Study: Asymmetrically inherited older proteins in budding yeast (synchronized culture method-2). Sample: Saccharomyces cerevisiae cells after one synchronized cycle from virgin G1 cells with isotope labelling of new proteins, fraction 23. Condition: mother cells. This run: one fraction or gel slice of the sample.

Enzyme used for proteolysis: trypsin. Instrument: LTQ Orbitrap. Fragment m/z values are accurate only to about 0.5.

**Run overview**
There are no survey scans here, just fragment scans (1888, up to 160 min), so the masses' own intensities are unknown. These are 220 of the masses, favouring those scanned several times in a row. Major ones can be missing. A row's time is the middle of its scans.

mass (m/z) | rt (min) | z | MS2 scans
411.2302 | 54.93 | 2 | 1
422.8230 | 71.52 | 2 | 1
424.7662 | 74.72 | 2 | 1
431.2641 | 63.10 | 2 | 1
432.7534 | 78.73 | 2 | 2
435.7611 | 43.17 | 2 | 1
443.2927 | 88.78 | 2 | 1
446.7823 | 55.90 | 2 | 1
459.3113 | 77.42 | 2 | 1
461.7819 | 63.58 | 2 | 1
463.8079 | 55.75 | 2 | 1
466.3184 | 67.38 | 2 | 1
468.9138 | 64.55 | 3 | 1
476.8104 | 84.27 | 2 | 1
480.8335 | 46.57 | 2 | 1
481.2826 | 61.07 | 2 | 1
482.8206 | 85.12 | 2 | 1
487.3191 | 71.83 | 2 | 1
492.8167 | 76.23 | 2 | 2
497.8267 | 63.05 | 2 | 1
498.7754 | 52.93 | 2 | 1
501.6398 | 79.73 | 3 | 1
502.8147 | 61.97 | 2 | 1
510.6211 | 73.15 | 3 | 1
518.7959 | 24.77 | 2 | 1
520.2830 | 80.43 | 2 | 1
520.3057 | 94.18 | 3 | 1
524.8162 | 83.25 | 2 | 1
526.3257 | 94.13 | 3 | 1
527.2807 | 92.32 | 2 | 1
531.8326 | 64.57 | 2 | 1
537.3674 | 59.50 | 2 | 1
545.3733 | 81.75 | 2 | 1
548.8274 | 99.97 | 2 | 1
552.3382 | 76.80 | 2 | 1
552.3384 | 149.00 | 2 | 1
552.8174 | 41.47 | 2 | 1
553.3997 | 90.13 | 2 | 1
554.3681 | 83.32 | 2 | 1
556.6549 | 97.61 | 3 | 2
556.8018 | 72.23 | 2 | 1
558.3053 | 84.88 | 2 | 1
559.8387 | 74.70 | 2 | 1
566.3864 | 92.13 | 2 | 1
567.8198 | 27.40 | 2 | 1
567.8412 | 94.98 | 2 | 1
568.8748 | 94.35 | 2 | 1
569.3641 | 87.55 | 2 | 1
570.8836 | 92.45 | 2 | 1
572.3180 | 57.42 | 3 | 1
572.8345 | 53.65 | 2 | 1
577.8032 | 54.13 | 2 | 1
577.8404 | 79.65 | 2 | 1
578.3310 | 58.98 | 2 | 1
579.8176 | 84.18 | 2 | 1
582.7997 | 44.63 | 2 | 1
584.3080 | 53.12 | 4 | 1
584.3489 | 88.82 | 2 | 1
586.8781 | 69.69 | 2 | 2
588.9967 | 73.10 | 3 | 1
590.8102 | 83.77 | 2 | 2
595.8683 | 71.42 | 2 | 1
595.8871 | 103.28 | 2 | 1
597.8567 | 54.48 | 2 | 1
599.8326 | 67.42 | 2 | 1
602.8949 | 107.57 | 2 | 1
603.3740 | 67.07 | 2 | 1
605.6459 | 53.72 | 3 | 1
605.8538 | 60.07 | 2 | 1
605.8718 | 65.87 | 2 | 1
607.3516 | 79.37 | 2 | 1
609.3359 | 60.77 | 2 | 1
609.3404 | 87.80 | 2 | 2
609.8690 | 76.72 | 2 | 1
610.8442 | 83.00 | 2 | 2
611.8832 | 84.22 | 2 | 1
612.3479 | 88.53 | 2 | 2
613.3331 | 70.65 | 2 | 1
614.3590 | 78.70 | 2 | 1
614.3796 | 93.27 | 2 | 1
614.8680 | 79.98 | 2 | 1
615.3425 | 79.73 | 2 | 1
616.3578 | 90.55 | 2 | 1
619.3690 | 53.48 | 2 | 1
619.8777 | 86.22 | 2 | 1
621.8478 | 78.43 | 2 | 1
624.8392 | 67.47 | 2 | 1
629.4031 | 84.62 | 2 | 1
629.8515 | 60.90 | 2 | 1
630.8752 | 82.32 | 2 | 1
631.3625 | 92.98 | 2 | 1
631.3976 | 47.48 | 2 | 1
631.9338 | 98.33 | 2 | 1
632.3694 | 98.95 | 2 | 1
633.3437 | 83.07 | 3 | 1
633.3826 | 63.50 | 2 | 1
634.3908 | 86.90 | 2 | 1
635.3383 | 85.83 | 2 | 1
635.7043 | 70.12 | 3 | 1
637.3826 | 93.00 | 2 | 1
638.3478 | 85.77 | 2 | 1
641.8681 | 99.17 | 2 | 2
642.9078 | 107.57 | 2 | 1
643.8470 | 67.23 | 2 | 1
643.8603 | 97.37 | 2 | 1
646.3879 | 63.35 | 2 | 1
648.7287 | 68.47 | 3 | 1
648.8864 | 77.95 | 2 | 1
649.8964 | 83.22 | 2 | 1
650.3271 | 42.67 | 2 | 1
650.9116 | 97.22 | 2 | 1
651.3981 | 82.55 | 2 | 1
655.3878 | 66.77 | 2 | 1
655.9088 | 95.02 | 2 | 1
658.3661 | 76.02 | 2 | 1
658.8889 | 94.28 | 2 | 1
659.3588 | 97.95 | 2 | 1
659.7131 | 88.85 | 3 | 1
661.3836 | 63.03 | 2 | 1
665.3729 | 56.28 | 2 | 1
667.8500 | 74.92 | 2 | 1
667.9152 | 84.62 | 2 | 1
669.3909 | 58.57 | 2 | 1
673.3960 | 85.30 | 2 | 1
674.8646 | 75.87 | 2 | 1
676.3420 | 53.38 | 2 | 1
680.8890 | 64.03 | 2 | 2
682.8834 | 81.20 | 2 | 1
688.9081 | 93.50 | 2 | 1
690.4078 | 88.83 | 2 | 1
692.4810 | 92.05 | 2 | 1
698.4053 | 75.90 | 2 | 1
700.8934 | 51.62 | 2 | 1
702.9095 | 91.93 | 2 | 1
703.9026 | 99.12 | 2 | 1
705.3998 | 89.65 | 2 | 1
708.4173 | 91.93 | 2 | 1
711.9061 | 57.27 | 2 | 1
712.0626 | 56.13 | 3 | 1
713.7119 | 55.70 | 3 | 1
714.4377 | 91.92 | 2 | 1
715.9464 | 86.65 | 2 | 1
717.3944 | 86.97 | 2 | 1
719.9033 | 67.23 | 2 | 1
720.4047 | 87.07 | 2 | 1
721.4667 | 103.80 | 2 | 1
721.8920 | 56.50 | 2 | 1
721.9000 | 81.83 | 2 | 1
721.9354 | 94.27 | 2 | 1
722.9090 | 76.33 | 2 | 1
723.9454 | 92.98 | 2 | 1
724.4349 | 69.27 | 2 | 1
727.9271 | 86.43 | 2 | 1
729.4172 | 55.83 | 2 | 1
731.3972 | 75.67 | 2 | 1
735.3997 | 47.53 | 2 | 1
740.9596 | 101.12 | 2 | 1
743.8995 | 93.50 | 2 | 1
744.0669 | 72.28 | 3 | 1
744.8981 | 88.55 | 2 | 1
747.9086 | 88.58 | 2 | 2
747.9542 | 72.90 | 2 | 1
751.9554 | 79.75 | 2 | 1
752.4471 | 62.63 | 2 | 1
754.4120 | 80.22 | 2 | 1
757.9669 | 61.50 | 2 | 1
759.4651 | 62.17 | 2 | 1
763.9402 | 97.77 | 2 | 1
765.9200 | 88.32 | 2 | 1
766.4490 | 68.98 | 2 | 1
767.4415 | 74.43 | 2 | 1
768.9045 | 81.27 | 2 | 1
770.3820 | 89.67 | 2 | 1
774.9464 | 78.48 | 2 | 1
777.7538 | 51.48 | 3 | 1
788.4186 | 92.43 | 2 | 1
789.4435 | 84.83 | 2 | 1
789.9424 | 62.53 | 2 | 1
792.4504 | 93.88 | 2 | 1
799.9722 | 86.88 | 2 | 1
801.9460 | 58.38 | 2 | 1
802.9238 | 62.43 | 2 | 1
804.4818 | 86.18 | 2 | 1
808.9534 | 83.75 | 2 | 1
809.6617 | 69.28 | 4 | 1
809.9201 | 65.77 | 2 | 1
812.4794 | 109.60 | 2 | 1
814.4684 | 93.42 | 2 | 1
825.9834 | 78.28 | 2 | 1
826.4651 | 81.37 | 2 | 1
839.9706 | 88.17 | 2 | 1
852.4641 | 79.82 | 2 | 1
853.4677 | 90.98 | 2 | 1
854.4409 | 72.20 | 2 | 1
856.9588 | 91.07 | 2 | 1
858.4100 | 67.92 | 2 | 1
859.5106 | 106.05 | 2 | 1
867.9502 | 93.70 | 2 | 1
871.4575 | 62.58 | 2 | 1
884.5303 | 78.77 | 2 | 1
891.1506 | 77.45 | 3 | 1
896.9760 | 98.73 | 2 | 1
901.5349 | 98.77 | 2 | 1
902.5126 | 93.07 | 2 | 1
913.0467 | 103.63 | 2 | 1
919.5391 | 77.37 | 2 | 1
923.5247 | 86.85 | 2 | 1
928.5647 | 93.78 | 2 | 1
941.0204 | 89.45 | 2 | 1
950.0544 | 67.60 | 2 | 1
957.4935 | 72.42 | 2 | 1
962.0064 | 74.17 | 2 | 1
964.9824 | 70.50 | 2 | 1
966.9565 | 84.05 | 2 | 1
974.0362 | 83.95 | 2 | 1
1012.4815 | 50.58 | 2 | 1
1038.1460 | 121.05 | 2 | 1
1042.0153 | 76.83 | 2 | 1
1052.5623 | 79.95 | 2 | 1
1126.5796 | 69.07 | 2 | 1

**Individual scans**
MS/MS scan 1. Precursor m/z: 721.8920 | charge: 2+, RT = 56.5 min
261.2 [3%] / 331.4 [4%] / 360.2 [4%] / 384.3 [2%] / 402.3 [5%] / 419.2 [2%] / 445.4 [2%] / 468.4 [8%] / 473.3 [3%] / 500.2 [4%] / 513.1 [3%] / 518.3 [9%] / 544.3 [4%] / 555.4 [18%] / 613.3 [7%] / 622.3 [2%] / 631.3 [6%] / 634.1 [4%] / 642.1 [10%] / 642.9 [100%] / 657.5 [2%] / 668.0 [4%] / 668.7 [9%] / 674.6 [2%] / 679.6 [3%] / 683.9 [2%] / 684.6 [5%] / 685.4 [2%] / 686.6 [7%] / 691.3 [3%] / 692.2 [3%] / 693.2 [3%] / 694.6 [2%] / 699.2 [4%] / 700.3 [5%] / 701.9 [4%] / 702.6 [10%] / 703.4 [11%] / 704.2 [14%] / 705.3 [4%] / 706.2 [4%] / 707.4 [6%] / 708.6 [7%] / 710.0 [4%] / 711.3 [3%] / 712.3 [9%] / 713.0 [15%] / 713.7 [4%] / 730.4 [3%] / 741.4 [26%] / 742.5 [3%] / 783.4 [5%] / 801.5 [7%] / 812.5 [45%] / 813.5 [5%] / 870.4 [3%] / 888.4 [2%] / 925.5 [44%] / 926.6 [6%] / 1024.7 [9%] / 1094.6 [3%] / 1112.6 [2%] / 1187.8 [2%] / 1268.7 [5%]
Match: ASPYVIAVSSHGVR
Confidence in the match: secure, 99%
Fragment assignments: y3 331.4; b4 419.2; y4 468.4; b5-H2O 500.2; b5 518.3; y5 555.4; b6-H2O 613.3; y12++ 642.9; b7 702.6; precursor-H2O++ 713.0; y7 741.4; y7 isotope 742.5; b8-H2O 783.4; b8 801.5; y8 812.5; y8 isotope 813.5; b9-H2O 870.4; b9 888.4; y9 925.5; y9 isotope 926.6; y10 1024.7; b11-H2O 1094.6; b11 1112.6; y11 1187.8; b13 1268.7

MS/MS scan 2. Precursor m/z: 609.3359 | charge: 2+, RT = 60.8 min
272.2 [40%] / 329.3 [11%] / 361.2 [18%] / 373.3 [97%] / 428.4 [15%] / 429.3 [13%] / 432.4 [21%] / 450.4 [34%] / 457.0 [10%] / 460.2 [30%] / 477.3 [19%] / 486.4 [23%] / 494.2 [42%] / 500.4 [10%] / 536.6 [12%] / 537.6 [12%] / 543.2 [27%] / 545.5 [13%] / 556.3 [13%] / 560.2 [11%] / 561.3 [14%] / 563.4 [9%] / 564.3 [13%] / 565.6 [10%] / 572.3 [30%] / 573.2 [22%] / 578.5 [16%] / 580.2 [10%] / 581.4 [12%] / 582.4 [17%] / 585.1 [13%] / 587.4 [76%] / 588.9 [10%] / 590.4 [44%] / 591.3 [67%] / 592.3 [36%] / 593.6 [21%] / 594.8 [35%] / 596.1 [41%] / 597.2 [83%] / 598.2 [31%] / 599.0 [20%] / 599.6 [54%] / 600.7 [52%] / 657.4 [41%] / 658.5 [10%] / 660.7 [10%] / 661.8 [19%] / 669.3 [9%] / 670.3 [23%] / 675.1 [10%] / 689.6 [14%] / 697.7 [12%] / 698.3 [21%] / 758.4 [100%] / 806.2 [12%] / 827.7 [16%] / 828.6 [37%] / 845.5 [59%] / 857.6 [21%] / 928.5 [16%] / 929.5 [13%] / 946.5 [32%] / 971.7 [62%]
Match: FVNVTNGITPR
Confidence in the match: secure, 99%
Fragment assignments: y2 272.2; y6++ 329.3; b3 361.2; y3 373.3; b4 460.2; y4 486.4; y5 or b5-H2O 543.2; b5 561.3; y6 657.4; y6 isotope 658.5; y7 758.4; b8 845.5; y8 857.6; b9-H2O 928.5; b9 946.5; y9 971.7

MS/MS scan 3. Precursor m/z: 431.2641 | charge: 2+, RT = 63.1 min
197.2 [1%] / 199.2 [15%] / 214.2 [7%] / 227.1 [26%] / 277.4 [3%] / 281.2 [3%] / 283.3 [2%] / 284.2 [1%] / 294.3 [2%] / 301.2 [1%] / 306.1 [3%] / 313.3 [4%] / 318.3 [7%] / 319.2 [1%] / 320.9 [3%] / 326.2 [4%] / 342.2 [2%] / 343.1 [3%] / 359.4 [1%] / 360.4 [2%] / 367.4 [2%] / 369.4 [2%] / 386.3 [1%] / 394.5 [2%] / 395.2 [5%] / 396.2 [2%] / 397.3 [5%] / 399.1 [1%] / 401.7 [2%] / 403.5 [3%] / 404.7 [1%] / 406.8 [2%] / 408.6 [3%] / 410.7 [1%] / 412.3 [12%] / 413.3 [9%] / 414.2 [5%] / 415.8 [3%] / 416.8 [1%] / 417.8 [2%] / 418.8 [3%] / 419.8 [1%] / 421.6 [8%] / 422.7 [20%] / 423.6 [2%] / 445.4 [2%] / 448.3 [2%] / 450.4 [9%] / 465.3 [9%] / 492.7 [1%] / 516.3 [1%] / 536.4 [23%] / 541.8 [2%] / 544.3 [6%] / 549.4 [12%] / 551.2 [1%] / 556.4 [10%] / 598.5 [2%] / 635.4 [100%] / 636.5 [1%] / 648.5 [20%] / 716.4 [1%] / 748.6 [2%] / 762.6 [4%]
Match: LLVAFGNK
Confidence in the match: secure, 99%
Fragment assignments: a2 199.2; b2 227.1; b3 326.2; b4 397.3; y4 465.3; y5 536.4; b5 544.3; y6 635.4; y6 isotope 636.5; y7 748.6

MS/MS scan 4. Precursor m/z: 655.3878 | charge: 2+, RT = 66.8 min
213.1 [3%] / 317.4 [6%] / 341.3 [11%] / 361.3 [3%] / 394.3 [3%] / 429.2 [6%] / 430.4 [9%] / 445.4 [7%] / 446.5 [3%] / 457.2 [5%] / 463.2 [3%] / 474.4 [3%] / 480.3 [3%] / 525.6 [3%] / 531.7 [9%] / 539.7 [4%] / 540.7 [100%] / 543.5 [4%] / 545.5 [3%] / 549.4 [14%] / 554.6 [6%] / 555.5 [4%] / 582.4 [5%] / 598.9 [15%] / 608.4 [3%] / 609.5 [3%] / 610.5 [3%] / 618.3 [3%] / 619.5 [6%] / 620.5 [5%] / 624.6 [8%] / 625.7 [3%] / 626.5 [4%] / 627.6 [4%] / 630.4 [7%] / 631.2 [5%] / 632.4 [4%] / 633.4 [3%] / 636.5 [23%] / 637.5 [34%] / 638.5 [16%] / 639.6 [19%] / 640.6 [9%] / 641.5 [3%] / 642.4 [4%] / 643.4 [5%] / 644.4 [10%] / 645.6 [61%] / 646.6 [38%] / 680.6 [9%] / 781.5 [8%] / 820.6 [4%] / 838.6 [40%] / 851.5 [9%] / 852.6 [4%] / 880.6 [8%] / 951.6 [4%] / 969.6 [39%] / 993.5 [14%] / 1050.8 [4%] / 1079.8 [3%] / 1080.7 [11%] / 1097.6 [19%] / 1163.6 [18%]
Match: IVQMGTHILGIK
Confidence in the match: secure, 99%
Fragment assignments: b2 213.1; y3 317.4; b3 341.3; y4 430.4; y5 543.5; y10++ 549.4; y11++ 598.9; b6 630.4; y6 680.6; y7 781.5; y8-H2O 820.6; y8 838.6; b8 880.6; y9-H2O 951.6; y9 969.6; b9 993.5; y10-NH3 1080.7; y10 1097.6; b11 1163.6

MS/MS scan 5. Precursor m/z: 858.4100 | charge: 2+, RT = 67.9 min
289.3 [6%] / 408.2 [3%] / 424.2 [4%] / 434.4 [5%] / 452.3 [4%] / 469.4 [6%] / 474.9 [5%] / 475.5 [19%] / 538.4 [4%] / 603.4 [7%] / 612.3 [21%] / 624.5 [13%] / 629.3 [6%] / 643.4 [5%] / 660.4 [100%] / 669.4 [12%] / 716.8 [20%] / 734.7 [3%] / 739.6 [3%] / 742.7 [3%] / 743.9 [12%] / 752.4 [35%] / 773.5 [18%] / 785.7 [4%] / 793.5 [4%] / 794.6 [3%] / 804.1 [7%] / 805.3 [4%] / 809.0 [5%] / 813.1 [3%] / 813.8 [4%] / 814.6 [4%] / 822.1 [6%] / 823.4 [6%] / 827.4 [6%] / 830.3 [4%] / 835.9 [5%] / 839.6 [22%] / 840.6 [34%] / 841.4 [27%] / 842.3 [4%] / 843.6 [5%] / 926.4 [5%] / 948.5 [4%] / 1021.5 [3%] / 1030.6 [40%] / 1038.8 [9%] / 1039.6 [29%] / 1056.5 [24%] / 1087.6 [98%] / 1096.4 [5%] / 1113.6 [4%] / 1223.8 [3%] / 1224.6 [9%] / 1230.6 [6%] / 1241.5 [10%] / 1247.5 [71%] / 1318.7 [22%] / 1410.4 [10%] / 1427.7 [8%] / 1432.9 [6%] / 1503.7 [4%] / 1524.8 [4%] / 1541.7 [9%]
Match: VLANAC[Carbamidomethyl]GPC[Carbamidomethyl]IGQWNR
Confidence in the match: secure, 99%
Fragment assignments: y2 289.3; b5-NH3 452.3; b5 469.4; y3 475.5; y4 603.4; b6-NH3 612.3; y10++ 624.5; b6 629.3; y5-NH3 643.4; y5 660.4; b7-NH3 669.4; y12++ 716.8; y13++ 752.4; y6 773.5; y14++ 809.0; b9-NH3 926.4; y8 1030.6; b10-NH3 1039.6; b10 1056.5; y9 1087.6; b11 1113.6; b12-NH3 1224.6; y10-NH3 1230.6; y10 1247.5; y11 1318.7; b13 1427.7; y13 1503.7; b14-NH3 1524.8; b14 1541.7

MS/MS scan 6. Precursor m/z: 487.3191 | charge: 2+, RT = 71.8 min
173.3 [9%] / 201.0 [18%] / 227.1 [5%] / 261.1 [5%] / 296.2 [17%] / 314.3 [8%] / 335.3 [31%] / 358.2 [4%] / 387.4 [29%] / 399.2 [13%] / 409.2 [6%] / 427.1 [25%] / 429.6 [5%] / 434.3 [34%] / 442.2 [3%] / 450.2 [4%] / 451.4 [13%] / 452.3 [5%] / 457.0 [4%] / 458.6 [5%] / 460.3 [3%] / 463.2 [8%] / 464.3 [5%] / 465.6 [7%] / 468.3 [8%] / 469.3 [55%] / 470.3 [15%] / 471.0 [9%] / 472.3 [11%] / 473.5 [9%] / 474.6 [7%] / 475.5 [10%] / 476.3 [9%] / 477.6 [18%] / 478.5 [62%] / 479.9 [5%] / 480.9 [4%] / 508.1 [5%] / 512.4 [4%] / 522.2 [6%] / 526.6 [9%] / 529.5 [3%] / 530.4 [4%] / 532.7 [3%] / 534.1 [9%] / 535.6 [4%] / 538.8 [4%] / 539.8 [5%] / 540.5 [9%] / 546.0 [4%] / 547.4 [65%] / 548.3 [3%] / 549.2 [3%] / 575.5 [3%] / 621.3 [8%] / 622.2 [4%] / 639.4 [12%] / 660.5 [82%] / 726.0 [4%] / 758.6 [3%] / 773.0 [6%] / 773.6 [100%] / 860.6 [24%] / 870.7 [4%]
Match: ISIIIVSTK
Confidence in the match: secure, 99%
Fragment assignments: a2 173.3; b2 201.0; b3-H2O 296.2; b3 314.3; y3 335.3; y7++ 387.4; b4 427.1; y4 434.3; precursor-H2O++ 478.5; y5-H2O 529.5; y5-NH3 530.4; b5 540.5; y5 547.4; y5 isotope 548.3; b6-H2O 621.3; b6-H2O isotope 622.2; b6 639.4; y6 660.5; y7 773.6; y8 860.6

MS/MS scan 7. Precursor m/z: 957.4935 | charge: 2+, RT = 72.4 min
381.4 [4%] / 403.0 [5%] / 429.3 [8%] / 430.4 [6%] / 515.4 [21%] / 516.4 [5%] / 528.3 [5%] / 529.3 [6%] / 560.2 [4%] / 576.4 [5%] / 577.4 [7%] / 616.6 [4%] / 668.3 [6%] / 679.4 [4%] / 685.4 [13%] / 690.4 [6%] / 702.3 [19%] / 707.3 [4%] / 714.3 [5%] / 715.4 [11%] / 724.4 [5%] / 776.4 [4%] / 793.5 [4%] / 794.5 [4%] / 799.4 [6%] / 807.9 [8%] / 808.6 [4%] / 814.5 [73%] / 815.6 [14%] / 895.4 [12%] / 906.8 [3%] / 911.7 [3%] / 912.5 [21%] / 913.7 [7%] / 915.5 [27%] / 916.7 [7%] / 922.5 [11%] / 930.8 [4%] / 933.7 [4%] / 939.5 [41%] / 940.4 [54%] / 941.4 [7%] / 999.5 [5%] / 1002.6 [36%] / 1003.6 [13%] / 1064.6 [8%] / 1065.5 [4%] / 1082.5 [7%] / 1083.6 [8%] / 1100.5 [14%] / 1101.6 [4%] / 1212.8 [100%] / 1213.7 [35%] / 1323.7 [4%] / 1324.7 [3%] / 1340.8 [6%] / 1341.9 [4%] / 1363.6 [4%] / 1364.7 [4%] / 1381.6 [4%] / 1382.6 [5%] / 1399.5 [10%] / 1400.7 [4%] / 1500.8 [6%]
Match: IWNC[Carbamidomethyl]QPISTPTTPTGIK
Confidence in the match: secure, 99%
Fragment assignments: y5 515.4; y5 isotope 516.4; y6 616.6; b5-NH3 685.4; b5 702.3; b6 799.4; y15++ 807.9; y8 814.5; y8 isotope 815.6; b7-NH3 895.4; b7 912.5; b7 isotope 913.7; y9 915.5; y9 isotope 916.7; b8 999.5; y10 1002.6; y10 isotope 1003.6; b9-H2O 1082.5; b9-NH3 1083.6; b9 1100.5; b9 isotope 1101.6; y12 1212.8; y12 isotope 1213.7; y13-NH3 1323.7; y13-NH3 isotope 1324.7; y13 1340.8; y13 isotope 1341.9; b12-H2O 1381.6; b12-NH3 1382.6; b12 1399.5; b12 isotope 1400.7; y14 1500.8

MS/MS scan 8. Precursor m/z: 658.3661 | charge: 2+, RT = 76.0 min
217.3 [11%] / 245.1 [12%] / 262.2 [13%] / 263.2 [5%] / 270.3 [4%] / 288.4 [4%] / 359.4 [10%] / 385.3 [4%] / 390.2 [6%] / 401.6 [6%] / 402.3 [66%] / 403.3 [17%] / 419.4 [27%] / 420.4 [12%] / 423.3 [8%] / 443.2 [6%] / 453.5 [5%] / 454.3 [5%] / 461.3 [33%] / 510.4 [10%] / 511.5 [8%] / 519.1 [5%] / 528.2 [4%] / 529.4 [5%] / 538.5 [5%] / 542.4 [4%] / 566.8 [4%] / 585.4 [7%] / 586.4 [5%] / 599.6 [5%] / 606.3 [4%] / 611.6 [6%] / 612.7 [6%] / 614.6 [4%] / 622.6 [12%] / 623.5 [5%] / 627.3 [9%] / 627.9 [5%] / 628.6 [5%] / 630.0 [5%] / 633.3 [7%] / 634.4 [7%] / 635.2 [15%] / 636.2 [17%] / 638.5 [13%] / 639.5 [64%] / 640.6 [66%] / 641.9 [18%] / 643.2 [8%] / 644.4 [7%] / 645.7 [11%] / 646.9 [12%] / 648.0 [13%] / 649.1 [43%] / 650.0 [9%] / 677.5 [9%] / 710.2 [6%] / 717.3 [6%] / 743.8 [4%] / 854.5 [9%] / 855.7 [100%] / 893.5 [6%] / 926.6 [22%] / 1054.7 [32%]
Match: IIAENTNVAKDK
Confidence in the match: favoured, 80%
Fragment assignments: y2-NH3 245.1; y2 262.2; a3 270.3; y3 390.2; y4-H2O 443.2; y4 461.3; y5-H2O 542.4; precursor-H2O++ 649.1; b9 926.6; b10 1054.7

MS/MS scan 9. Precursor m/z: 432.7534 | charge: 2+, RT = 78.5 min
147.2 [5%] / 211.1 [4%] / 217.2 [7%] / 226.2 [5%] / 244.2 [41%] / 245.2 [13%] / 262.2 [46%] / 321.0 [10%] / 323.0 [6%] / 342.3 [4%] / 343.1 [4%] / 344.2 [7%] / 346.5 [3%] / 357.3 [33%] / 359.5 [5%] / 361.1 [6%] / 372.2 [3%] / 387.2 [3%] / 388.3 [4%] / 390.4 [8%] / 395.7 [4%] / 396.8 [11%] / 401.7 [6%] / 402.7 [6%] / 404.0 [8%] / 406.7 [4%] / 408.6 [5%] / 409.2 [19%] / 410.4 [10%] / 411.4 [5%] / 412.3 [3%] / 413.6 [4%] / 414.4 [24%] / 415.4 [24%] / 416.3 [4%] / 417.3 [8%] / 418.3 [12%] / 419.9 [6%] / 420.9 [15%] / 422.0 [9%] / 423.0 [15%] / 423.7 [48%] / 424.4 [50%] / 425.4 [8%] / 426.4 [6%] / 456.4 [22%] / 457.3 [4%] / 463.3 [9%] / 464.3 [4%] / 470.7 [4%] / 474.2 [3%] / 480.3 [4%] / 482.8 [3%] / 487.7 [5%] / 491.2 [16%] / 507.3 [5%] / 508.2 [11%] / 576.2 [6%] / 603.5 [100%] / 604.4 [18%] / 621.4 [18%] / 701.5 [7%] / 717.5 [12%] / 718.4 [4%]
Match: FNFVLPK
Confidence in the match: secure, 99%
Fragment assignments: y1 147.2; y2-H2O 226.2; y2 244.2; b2 262.2; y3 357.3; b3 409.2; precursor-H2O++ 423.7; y4 456.4; y4 isotope 457.3; a4 480.3; b4-NH3 491.2; b4 508.2; y5 603.5; b5 621.4; b6-NH3 701.5; y6 717.5

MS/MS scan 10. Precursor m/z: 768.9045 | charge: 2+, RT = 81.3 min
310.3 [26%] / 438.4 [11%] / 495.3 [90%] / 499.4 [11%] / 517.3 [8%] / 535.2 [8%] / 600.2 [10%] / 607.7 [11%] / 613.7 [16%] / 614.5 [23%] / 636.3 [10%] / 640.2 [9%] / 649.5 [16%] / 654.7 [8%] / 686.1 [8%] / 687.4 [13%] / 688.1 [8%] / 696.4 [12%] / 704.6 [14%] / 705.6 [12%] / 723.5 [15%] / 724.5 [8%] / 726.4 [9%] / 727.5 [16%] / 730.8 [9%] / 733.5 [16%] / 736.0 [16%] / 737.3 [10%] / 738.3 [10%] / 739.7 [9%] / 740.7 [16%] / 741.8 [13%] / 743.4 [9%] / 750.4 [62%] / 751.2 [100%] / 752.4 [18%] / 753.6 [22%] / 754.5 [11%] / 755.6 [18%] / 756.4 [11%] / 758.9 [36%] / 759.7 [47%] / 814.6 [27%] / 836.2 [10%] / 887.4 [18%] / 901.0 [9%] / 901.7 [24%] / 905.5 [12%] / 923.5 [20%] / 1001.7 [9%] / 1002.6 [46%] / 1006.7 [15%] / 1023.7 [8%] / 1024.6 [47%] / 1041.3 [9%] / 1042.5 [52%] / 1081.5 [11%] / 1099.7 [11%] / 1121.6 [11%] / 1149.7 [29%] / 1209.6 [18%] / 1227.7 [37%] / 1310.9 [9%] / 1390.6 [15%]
Match: GSTAAFTSSILGQYK[Label:13C(6)]
Confidence in the match: secure, 99%
Fragment assignments: b6-H2O 517.3; y5 614.5; b7 636.3; b8 723.5; b8 isotope 724.5; y6 727.5; y14++ 740.7; precursor-H2O++ 759.7; y7 814.6; y8 901.7; b10-H2O 905.5; b10 923.5; y9 1002.6; y10 1149.7

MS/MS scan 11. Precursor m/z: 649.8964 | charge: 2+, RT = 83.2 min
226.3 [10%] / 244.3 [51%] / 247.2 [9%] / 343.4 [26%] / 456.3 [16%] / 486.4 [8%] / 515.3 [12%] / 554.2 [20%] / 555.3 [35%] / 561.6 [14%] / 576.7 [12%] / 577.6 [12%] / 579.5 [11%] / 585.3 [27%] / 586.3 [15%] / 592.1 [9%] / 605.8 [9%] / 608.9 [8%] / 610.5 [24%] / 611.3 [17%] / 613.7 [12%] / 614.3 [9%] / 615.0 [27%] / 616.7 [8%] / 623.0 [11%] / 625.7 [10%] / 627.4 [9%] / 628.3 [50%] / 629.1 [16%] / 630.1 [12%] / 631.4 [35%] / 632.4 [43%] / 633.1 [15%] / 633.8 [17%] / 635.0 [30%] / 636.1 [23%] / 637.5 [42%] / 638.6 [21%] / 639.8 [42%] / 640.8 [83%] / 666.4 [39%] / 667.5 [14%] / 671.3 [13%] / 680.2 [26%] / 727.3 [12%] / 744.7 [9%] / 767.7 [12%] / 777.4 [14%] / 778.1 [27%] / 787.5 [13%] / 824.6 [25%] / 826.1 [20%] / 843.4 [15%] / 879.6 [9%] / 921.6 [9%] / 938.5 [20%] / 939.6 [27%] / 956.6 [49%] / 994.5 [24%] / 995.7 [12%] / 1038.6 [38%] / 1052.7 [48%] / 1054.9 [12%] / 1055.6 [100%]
Match: VFNNGIVVLVPK
Confidence in the match: secure, 99%
Fragment assignments: y2-H2O 226.3; y2 244.3; b2 247.2; y3 343.4; y4 456.3; b5-NH3 515.3; y5 555.3; b6-H2O 627.4; precursor-H2O++ 640.8; b7-NH3 727.3; y7 767.7; y8 824.6; b8 843.4; y9-NH3 921.6; y9 or b9-H2O 938.5; b9-NH3 939.6; b9 956.6; y10 1052.7; b10 1055.6

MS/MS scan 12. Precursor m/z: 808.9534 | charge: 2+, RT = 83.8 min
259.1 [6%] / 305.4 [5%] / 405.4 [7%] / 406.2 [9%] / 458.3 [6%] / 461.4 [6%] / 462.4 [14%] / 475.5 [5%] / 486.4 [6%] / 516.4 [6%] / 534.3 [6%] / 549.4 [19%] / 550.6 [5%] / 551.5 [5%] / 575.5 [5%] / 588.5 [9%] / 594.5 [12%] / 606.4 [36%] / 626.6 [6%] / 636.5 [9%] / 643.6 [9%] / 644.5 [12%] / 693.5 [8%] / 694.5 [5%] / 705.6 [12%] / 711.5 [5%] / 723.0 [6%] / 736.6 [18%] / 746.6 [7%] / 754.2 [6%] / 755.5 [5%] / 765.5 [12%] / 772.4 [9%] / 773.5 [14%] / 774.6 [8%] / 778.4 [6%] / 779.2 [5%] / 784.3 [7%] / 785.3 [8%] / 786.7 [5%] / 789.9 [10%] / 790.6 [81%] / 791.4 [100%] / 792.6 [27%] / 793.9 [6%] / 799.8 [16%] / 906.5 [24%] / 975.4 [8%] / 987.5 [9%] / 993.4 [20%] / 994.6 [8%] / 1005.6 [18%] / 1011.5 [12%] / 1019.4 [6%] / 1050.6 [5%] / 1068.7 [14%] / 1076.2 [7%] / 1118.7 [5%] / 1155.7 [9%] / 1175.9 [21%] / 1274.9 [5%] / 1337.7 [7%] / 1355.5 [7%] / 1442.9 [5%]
Match: GALTVGIVNSVGSSISR
Confidence in the match: secure, 99%
Fragment assignments: y4 462.4; y5 549.4; y5 isotope 550.6; y12++ 588.5; b7-H2O 594.5; y6 606.4; b8-H2O 693.5; y7 705.6; b8 711.5; y8 792.6; y9 906.5; y10-H2O 987.5; y10 1005.6; b12 1068.7; y11 1118.7; b13 1155.7; y12 1175.9; y13 1274.9; b16 1442.9

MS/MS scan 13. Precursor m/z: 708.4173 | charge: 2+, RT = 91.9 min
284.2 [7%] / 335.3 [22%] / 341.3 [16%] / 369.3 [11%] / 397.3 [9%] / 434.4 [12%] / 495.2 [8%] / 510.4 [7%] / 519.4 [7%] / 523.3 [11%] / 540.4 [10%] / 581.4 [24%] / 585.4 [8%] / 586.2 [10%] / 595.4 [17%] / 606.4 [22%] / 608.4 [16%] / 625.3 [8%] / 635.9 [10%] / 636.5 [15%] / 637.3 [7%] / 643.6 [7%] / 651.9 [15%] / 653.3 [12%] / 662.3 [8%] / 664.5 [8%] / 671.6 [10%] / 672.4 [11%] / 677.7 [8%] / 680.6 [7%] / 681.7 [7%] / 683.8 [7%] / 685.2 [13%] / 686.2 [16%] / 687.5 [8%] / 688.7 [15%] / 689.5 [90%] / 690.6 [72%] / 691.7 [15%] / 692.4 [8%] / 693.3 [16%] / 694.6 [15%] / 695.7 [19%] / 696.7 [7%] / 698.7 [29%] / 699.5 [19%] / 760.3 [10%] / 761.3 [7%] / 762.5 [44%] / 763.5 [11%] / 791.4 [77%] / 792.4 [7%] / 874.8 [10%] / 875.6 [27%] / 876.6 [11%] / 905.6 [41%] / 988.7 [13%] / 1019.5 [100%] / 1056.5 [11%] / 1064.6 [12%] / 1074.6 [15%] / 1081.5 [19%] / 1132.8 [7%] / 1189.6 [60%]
Match: LLGINNPIFVTSK
Confidence in the match: secure, 99%
Fragment assignments: b3 284.2; y3 335.3; a4 369.3; b4 397.3; y4 434.4; y9++ 510.4; y5 581.4; y11++ 595.4; b6-NH3 608.4; b6 625.3; y12++ 651.9; y6 694.6; y7 791.4; y7 isotope 792.4; y8 905.6; y9 1019.5; b10-NH3 1064.6; y10 1132.8; y11 1189.6

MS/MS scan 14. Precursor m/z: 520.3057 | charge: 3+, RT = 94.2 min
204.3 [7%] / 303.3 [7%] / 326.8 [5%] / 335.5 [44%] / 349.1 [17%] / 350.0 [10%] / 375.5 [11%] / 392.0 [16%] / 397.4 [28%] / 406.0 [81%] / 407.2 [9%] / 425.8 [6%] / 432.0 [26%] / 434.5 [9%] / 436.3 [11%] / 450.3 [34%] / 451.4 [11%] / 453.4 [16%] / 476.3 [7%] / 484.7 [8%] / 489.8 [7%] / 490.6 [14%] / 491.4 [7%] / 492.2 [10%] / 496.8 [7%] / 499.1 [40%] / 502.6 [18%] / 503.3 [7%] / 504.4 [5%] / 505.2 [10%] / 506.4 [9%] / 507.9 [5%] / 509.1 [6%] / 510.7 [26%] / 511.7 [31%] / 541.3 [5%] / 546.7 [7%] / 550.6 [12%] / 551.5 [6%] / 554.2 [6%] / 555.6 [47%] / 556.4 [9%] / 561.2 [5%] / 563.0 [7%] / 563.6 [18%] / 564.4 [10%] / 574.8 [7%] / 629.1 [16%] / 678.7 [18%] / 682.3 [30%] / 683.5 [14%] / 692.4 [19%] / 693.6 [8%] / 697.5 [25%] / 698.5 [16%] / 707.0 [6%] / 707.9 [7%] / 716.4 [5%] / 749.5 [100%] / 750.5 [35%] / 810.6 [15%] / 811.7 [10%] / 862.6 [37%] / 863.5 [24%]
Match: KPLNPFLGELFVGK
Confidence in the match: secure, 99%
Fragment assignments: y2 204.3; y3 303.3; y7++ 375.5; b7++ 406.0; y8++ 432.0; b8++ 434.5; y4 450.3; y4 isotope 451.4; b4 453.4; b9-H2O++ 489.8; b9++ 499.1; b10++ 555.6; b11++ 629.1; b12++ 678.7; y6 692.4; y6 isotope 693.6; b6 697.5; y7 749.5; y7 isotope 750.5; b7 810.6; b7 isotope 811.7; y8 862.6; y8 isotope 863.5

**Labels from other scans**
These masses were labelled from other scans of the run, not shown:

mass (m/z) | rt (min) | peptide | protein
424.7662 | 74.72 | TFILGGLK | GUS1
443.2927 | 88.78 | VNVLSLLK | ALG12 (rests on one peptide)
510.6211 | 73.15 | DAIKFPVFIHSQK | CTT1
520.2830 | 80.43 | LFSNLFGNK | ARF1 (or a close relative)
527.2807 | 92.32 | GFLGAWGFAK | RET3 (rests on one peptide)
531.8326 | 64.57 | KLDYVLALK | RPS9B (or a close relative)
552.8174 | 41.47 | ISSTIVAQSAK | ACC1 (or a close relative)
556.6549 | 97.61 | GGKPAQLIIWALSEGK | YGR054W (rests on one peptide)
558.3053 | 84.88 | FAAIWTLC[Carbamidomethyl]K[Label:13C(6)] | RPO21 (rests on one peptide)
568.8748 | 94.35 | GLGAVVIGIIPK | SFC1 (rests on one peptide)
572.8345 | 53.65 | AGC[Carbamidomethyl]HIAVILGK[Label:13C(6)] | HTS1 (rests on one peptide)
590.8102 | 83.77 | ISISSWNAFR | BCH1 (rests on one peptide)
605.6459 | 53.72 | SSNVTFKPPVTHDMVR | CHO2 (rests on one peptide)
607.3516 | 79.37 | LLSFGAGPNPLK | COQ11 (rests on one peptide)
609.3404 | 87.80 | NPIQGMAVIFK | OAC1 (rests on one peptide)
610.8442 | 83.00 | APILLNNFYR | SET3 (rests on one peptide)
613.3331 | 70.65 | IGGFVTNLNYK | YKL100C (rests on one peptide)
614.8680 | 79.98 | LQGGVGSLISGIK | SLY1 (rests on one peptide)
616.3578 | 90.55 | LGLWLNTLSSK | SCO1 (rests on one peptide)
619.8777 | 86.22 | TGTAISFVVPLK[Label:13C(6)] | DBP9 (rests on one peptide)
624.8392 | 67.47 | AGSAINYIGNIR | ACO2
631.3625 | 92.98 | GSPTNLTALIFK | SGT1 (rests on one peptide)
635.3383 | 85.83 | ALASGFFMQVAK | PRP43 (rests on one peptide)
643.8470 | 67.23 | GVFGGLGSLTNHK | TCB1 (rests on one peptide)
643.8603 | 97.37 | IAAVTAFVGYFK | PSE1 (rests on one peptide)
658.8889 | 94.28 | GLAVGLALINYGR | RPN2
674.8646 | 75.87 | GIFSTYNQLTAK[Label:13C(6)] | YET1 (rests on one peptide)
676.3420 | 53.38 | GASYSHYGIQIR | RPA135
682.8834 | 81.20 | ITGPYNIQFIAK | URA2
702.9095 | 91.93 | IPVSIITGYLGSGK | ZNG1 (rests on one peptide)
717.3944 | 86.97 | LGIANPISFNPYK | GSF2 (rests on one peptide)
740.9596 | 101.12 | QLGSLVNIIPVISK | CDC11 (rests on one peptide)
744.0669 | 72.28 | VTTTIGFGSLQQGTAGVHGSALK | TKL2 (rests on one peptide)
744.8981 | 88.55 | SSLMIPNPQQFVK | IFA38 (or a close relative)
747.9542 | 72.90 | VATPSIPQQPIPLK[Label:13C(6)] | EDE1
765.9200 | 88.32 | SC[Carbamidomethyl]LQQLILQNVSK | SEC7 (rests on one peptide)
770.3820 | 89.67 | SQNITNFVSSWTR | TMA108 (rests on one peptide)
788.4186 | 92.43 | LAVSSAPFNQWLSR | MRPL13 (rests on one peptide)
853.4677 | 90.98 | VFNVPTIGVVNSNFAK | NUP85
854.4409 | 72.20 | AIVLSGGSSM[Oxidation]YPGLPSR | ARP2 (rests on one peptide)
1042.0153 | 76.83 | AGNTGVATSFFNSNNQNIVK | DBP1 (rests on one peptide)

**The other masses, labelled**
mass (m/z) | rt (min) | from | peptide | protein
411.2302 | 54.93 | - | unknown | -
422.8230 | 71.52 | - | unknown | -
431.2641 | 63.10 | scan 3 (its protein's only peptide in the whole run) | LLVAFGNK | RNR2 (rests on one peptide)
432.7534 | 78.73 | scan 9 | FNFVLPK | ILV2
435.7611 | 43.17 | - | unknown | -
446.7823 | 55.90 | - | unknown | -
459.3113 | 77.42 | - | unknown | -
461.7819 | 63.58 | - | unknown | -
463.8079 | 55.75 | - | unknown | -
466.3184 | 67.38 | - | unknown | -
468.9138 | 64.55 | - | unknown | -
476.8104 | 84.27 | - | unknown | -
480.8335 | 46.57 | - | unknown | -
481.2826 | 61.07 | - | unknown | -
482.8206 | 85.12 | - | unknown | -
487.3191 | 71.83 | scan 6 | ISIIIVSTK | CAP1
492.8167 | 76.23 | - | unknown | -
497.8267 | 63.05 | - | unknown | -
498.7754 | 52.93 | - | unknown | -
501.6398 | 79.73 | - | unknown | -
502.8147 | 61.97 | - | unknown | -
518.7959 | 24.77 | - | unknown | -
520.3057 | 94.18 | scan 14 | KPLNPFLGELFVGK | KES1
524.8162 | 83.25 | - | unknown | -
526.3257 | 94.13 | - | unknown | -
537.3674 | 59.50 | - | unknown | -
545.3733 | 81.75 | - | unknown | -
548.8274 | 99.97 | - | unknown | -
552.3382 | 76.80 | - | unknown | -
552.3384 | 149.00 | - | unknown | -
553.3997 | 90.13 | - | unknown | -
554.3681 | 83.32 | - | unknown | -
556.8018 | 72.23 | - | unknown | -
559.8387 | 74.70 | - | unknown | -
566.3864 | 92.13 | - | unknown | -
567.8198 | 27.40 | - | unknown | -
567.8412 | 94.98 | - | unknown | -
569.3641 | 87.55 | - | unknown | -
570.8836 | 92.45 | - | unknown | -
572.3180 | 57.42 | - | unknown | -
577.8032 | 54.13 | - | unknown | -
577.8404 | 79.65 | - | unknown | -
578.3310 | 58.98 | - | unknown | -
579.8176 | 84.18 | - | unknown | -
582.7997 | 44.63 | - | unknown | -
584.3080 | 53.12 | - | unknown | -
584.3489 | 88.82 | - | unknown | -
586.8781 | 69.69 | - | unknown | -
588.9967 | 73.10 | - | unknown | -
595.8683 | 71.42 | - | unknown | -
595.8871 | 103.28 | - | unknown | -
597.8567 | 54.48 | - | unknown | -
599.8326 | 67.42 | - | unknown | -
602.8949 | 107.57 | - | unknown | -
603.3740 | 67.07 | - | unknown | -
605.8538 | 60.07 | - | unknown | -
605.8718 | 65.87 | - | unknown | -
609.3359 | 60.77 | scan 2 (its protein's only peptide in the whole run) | FVNVTNGITPR | GPH1 (rests on one peptide)
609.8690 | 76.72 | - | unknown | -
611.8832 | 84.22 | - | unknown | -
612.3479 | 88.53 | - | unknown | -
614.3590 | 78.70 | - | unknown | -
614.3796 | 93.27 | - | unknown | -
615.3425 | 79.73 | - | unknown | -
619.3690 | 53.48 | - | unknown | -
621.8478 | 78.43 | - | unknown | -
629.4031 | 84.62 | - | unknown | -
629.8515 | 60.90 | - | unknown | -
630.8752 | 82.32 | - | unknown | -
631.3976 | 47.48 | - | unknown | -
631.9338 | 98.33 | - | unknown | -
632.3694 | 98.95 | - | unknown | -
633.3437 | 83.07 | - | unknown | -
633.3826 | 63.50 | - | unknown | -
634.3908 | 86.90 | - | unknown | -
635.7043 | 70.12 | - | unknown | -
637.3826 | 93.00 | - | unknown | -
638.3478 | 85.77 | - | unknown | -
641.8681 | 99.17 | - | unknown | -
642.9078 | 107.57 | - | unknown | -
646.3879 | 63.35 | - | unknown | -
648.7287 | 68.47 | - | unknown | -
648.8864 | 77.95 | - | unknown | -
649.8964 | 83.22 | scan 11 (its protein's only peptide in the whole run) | VFNNGIVVLVPK | DIS3 (rests on one peptide)
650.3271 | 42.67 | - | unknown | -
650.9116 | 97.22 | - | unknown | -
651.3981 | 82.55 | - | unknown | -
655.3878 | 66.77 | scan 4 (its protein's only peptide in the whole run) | IVQMGTHILGIK | PYC1 (or a close relative) (rests on one peptide)
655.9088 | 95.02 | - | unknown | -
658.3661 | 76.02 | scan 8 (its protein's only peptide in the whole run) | IIAENTNVAKDK (uncertain) | PAA1, if the peptide is right (rests on one peptide)
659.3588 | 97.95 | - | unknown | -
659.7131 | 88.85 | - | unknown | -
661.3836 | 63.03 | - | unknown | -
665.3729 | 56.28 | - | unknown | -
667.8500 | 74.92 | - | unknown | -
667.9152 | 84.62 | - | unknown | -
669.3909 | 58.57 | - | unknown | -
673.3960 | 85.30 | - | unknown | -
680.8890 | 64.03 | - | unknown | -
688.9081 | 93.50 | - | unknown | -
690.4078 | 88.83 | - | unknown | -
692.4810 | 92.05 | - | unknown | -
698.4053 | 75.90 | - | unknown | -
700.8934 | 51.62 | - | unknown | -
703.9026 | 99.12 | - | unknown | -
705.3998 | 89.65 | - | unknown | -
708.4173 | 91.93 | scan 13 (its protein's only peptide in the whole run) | LLGINNPIFVTSK | PRR1 (rests on one peptide)
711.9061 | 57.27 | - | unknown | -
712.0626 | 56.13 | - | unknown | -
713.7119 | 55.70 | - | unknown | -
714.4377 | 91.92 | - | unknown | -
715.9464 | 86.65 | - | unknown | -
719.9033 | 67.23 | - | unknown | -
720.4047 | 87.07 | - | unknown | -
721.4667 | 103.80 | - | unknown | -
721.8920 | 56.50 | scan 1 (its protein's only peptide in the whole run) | ASPYVIAVSSHGVR | GNP1 (rests on one peptide)
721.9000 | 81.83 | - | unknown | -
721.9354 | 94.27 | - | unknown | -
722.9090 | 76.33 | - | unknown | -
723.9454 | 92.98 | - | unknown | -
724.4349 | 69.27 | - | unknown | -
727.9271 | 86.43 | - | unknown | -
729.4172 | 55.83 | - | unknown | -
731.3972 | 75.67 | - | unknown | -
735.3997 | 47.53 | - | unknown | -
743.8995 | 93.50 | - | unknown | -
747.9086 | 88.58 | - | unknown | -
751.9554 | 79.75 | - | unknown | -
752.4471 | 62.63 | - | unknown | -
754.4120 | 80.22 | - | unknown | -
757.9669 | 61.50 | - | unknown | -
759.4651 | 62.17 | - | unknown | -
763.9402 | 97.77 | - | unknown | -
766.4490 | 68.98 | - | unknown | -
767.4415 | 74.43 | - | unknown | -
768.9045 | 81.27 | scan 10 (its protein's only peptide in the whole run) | GSTAAFTSSILGQYK[Label:13C(6)] | MET7 (rests on one peptide)
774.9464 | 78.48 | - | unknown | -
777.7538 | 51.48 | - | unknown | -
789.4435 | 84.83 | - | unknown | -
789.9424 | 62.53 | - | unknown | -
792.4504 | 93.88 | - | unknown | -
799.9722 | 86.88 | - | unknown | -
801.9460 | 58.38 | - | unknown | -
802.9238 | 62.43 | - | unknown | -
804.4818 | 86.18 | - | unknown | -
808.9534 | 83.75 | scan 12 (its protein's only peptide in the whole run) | GALTVGIVNSVGSSISR | GFA1 (rests on one peptide)
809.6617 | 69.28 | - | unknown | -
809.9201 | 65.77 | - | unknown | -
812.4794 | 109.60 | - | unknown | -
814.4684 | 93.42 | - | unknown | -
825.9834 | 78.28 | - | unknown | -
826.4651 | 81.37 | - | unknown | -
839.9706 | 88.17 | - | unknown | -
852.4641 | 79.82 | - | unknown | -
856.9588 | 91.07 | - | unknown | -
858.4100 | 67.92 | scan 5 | VLANAC[Carbamidomethyl]GPC[Carbamidomethyl]IGQWNR | ACO2
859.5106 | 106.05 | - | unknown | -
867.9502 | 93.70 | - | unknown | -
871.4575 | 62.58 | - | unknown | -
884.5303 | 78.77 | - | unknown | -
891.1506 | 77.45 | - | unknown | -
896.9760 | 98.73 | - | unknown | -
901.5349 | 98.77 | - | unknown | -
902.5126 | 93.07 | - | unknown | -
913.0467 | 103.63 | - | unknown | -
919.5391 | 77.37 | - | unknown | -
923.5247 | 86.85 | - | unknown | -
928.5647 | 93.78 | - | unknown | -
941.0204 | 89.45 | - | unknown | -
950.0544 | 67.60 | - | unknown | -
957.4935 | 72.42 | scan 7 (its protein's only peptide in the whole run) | IWNC[Carbamidomethyl]QPISTPTTPTGIK | SLS1 (rests on one peptide)
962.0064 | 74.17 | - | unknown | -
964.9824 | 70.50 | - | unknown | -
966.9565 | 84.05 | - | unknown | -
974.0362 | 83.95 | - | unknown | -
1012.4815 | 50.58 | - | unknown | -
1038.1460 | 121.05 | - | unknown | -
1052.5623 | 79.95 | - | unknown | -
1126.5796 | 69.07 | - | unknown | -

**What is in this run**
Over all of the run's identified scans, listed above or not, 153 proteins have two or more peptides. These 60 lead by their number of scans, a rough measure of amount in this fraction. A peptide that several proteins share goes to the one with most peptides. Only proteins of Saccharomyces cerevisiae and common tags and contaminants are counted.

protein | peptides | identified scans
Glyceraldehyde-3-phosphate dehydrogenase 1 (TDH1, P00360) | 3 | 39
Large ribosomal subunit protein uL4A (RPL4A, P10664) | 4 | 13
Enolase 2 (ENO2, P00925) | 3 | 12
Magnesium-activated aldehyde dehydrogenase, cytosolic (ALD6, P54115) | 4 | 8
Acetyl-CoA carboxylase (ACC1, Q00955) | 7 | 7
Fatty acid synthase subunit beta (FAS1, P07149) | 6 | 7
Large ribosomal subunit protein uL11A (RPL12A, P0CX53) | 3 | 6
Fatty acid synthase subunit alpha (FAS2, P19097) | 5 | 5
Keratin, type II cytoskeletal 1 (KRT1, P04264, Homo sapiens), a common contaminant | 5 | 5
Putative proline--tRNA ligase YHR020W (YHR020W, P38708) | 4 | 5
Mannose-1-phosphate guanyltransferase (PSA1, P41940) | 4 | 5
Small ribosomal subunit protein uS17A (RPS11A, P0CX47) | 3 | 5
Acetyl-CoA acetyltransferase (ERG10, P41338) | 3 | 5
Large ribosomal subunit protein eL43A (RPL43A, P0CX25) | 2 | 5
Polyadenylate-binding protein, cytoplasmic and nuclear (PAB1, P04147) | 2 | 5
Midasin (MDN1, Q12019) | 4 | 4
5-methyltetrahydropteroyltriglutamate--homocysteine methyltransferase (MET6, P05694) | 4 | 4
Multifunctional protein URA2 (URA2, P07259) | 4 | 4
Glutamate--tRNA ligase, cytoplasmic (GUS1, P46655) | 4 | 4
Cell division control protein 48 (CDC48, P25694) | 4 | 4
ATP-dependent RNA helicase DHH1 (DHH1, P39517) | 3 | 4
Pyruvate kinase 1 (CDC19, P00549) | 3 | 4
ATP-dependent 6-phosphofructokinase subunit alpha (PFK1, P16861) | 3 | 4
Non-selective voltage-gated ion channel 1 (POR1, P04840) | 3 | 4
1,3-beta-glucan synthase component FKS1 (FKS1, P38631) | 3 | 4
Small ribosomal subunit protein eS24A (RPS24A, P0CX31) | 3 | 4
Small ribosomal subunit protein eS17B (RPS17B, P14127) (or a close relative) | 2 | 4
Large ribosomal subunit protein eL19A (RPL19A, P0CX82) | 2 | 4
Uncharacterized protein YMR315W (YMR315W, Q04869) | 2 | 4
Glycerol-3-phosphate dehydrogenase [NAD(+)] 1 (GPD1, Q00055) | 2 | 4
Large ribosomal subunit protein uL30A (RPL7A, P05737) (or a close relative) | 2 | 4
Small ribosomal subunit protein uS4B (RPS9B, P05755) (or a close relative) | 2 | 4
Import motor subunit, mitochondrial (SSC1, P0CS90) | 2 | 4
Pentafunctional AROM polypeptide (ARO1, P08566) | 3 | 3
Small ribosomal subunit protein uS3 (RPS3, P05750) | 3 | 3
eIF-2-alpha kinase activator GCN1 (GCN1, P33892) | 3 | 3
NET1-associated nuclear protein 1 (NAN1, Q02931) | 3 | 3
Heat shock protein 104 (HSP104, P31539) | 3 | 3
Malate dehydrogenase, mitochondrial (MDH1, P17505) | 3 | 3
Protein transport protein SEC23 (SEC23, P15303) | 3 | 3
Clustered mitochondria protein 1 (CLU1, Q03690) | 3 | 3
ATP-dependent RNA helicase DED1 (DED1, P06634) | 3 | 3
Small ribosomal subunit protein uS15 (RPS13, P05756) | 3 | 3
Mitochondrial phosphate carrier protein (MIR1, P23641) | 3 | 3
NADPH--cytochrome P450 reductase (NCP1, P16603) | 3 | 3
26S proteasome regulatory subunit RPN2 (RPN2, P32565) | 3 | 3
Phosphoserine aminotransferase (SER1, P33330) | 3 | 3
Isoleucine--tRNA ligase, cytoplasmic (ILS1, P09436) | 3 | 3
Actin-related protein 2/3 complex subunit 1 (ARC40, P38328) | 3 | 3
Eukaryotic translation initiation factor 2 subunit gamma (GCD11, P32481) | 3 | 3
Potassium-activated aldehyde dehydrogenase, mitochondrial (ALD4, P46367) | 3 | 3
Phosphoribosylformylglycinamidine synthase (ADE6, P38972) | 3 | 3
Protein SCP160 (SCP160, P06105) | 3 | 3
Succinate--CoA ligase [ADP-forming] subunit alpha, mitochondrial (LSC1, P53598) | 3 | 3
6-phosphogluconate dehydrogenase, decarboxylating 1 (GND1, P38720) (or a close relative) | 2 | 3
Cystathionine beta-synthase (CYS4, P32582) | 2 | 3
Oxysterol-binding protein homolog 4 (KES1, P35844) | 2 | 3
Aromatic/aminoadipate aminotransferase 1 (ARO8, P53090) | 2 | 3
Acetolactate synthase catalytic subunit, mitochondrial (ILV2, P07342) | 2 | 3
Prohibitin-2 (PHB2, P50085) | 2 | 3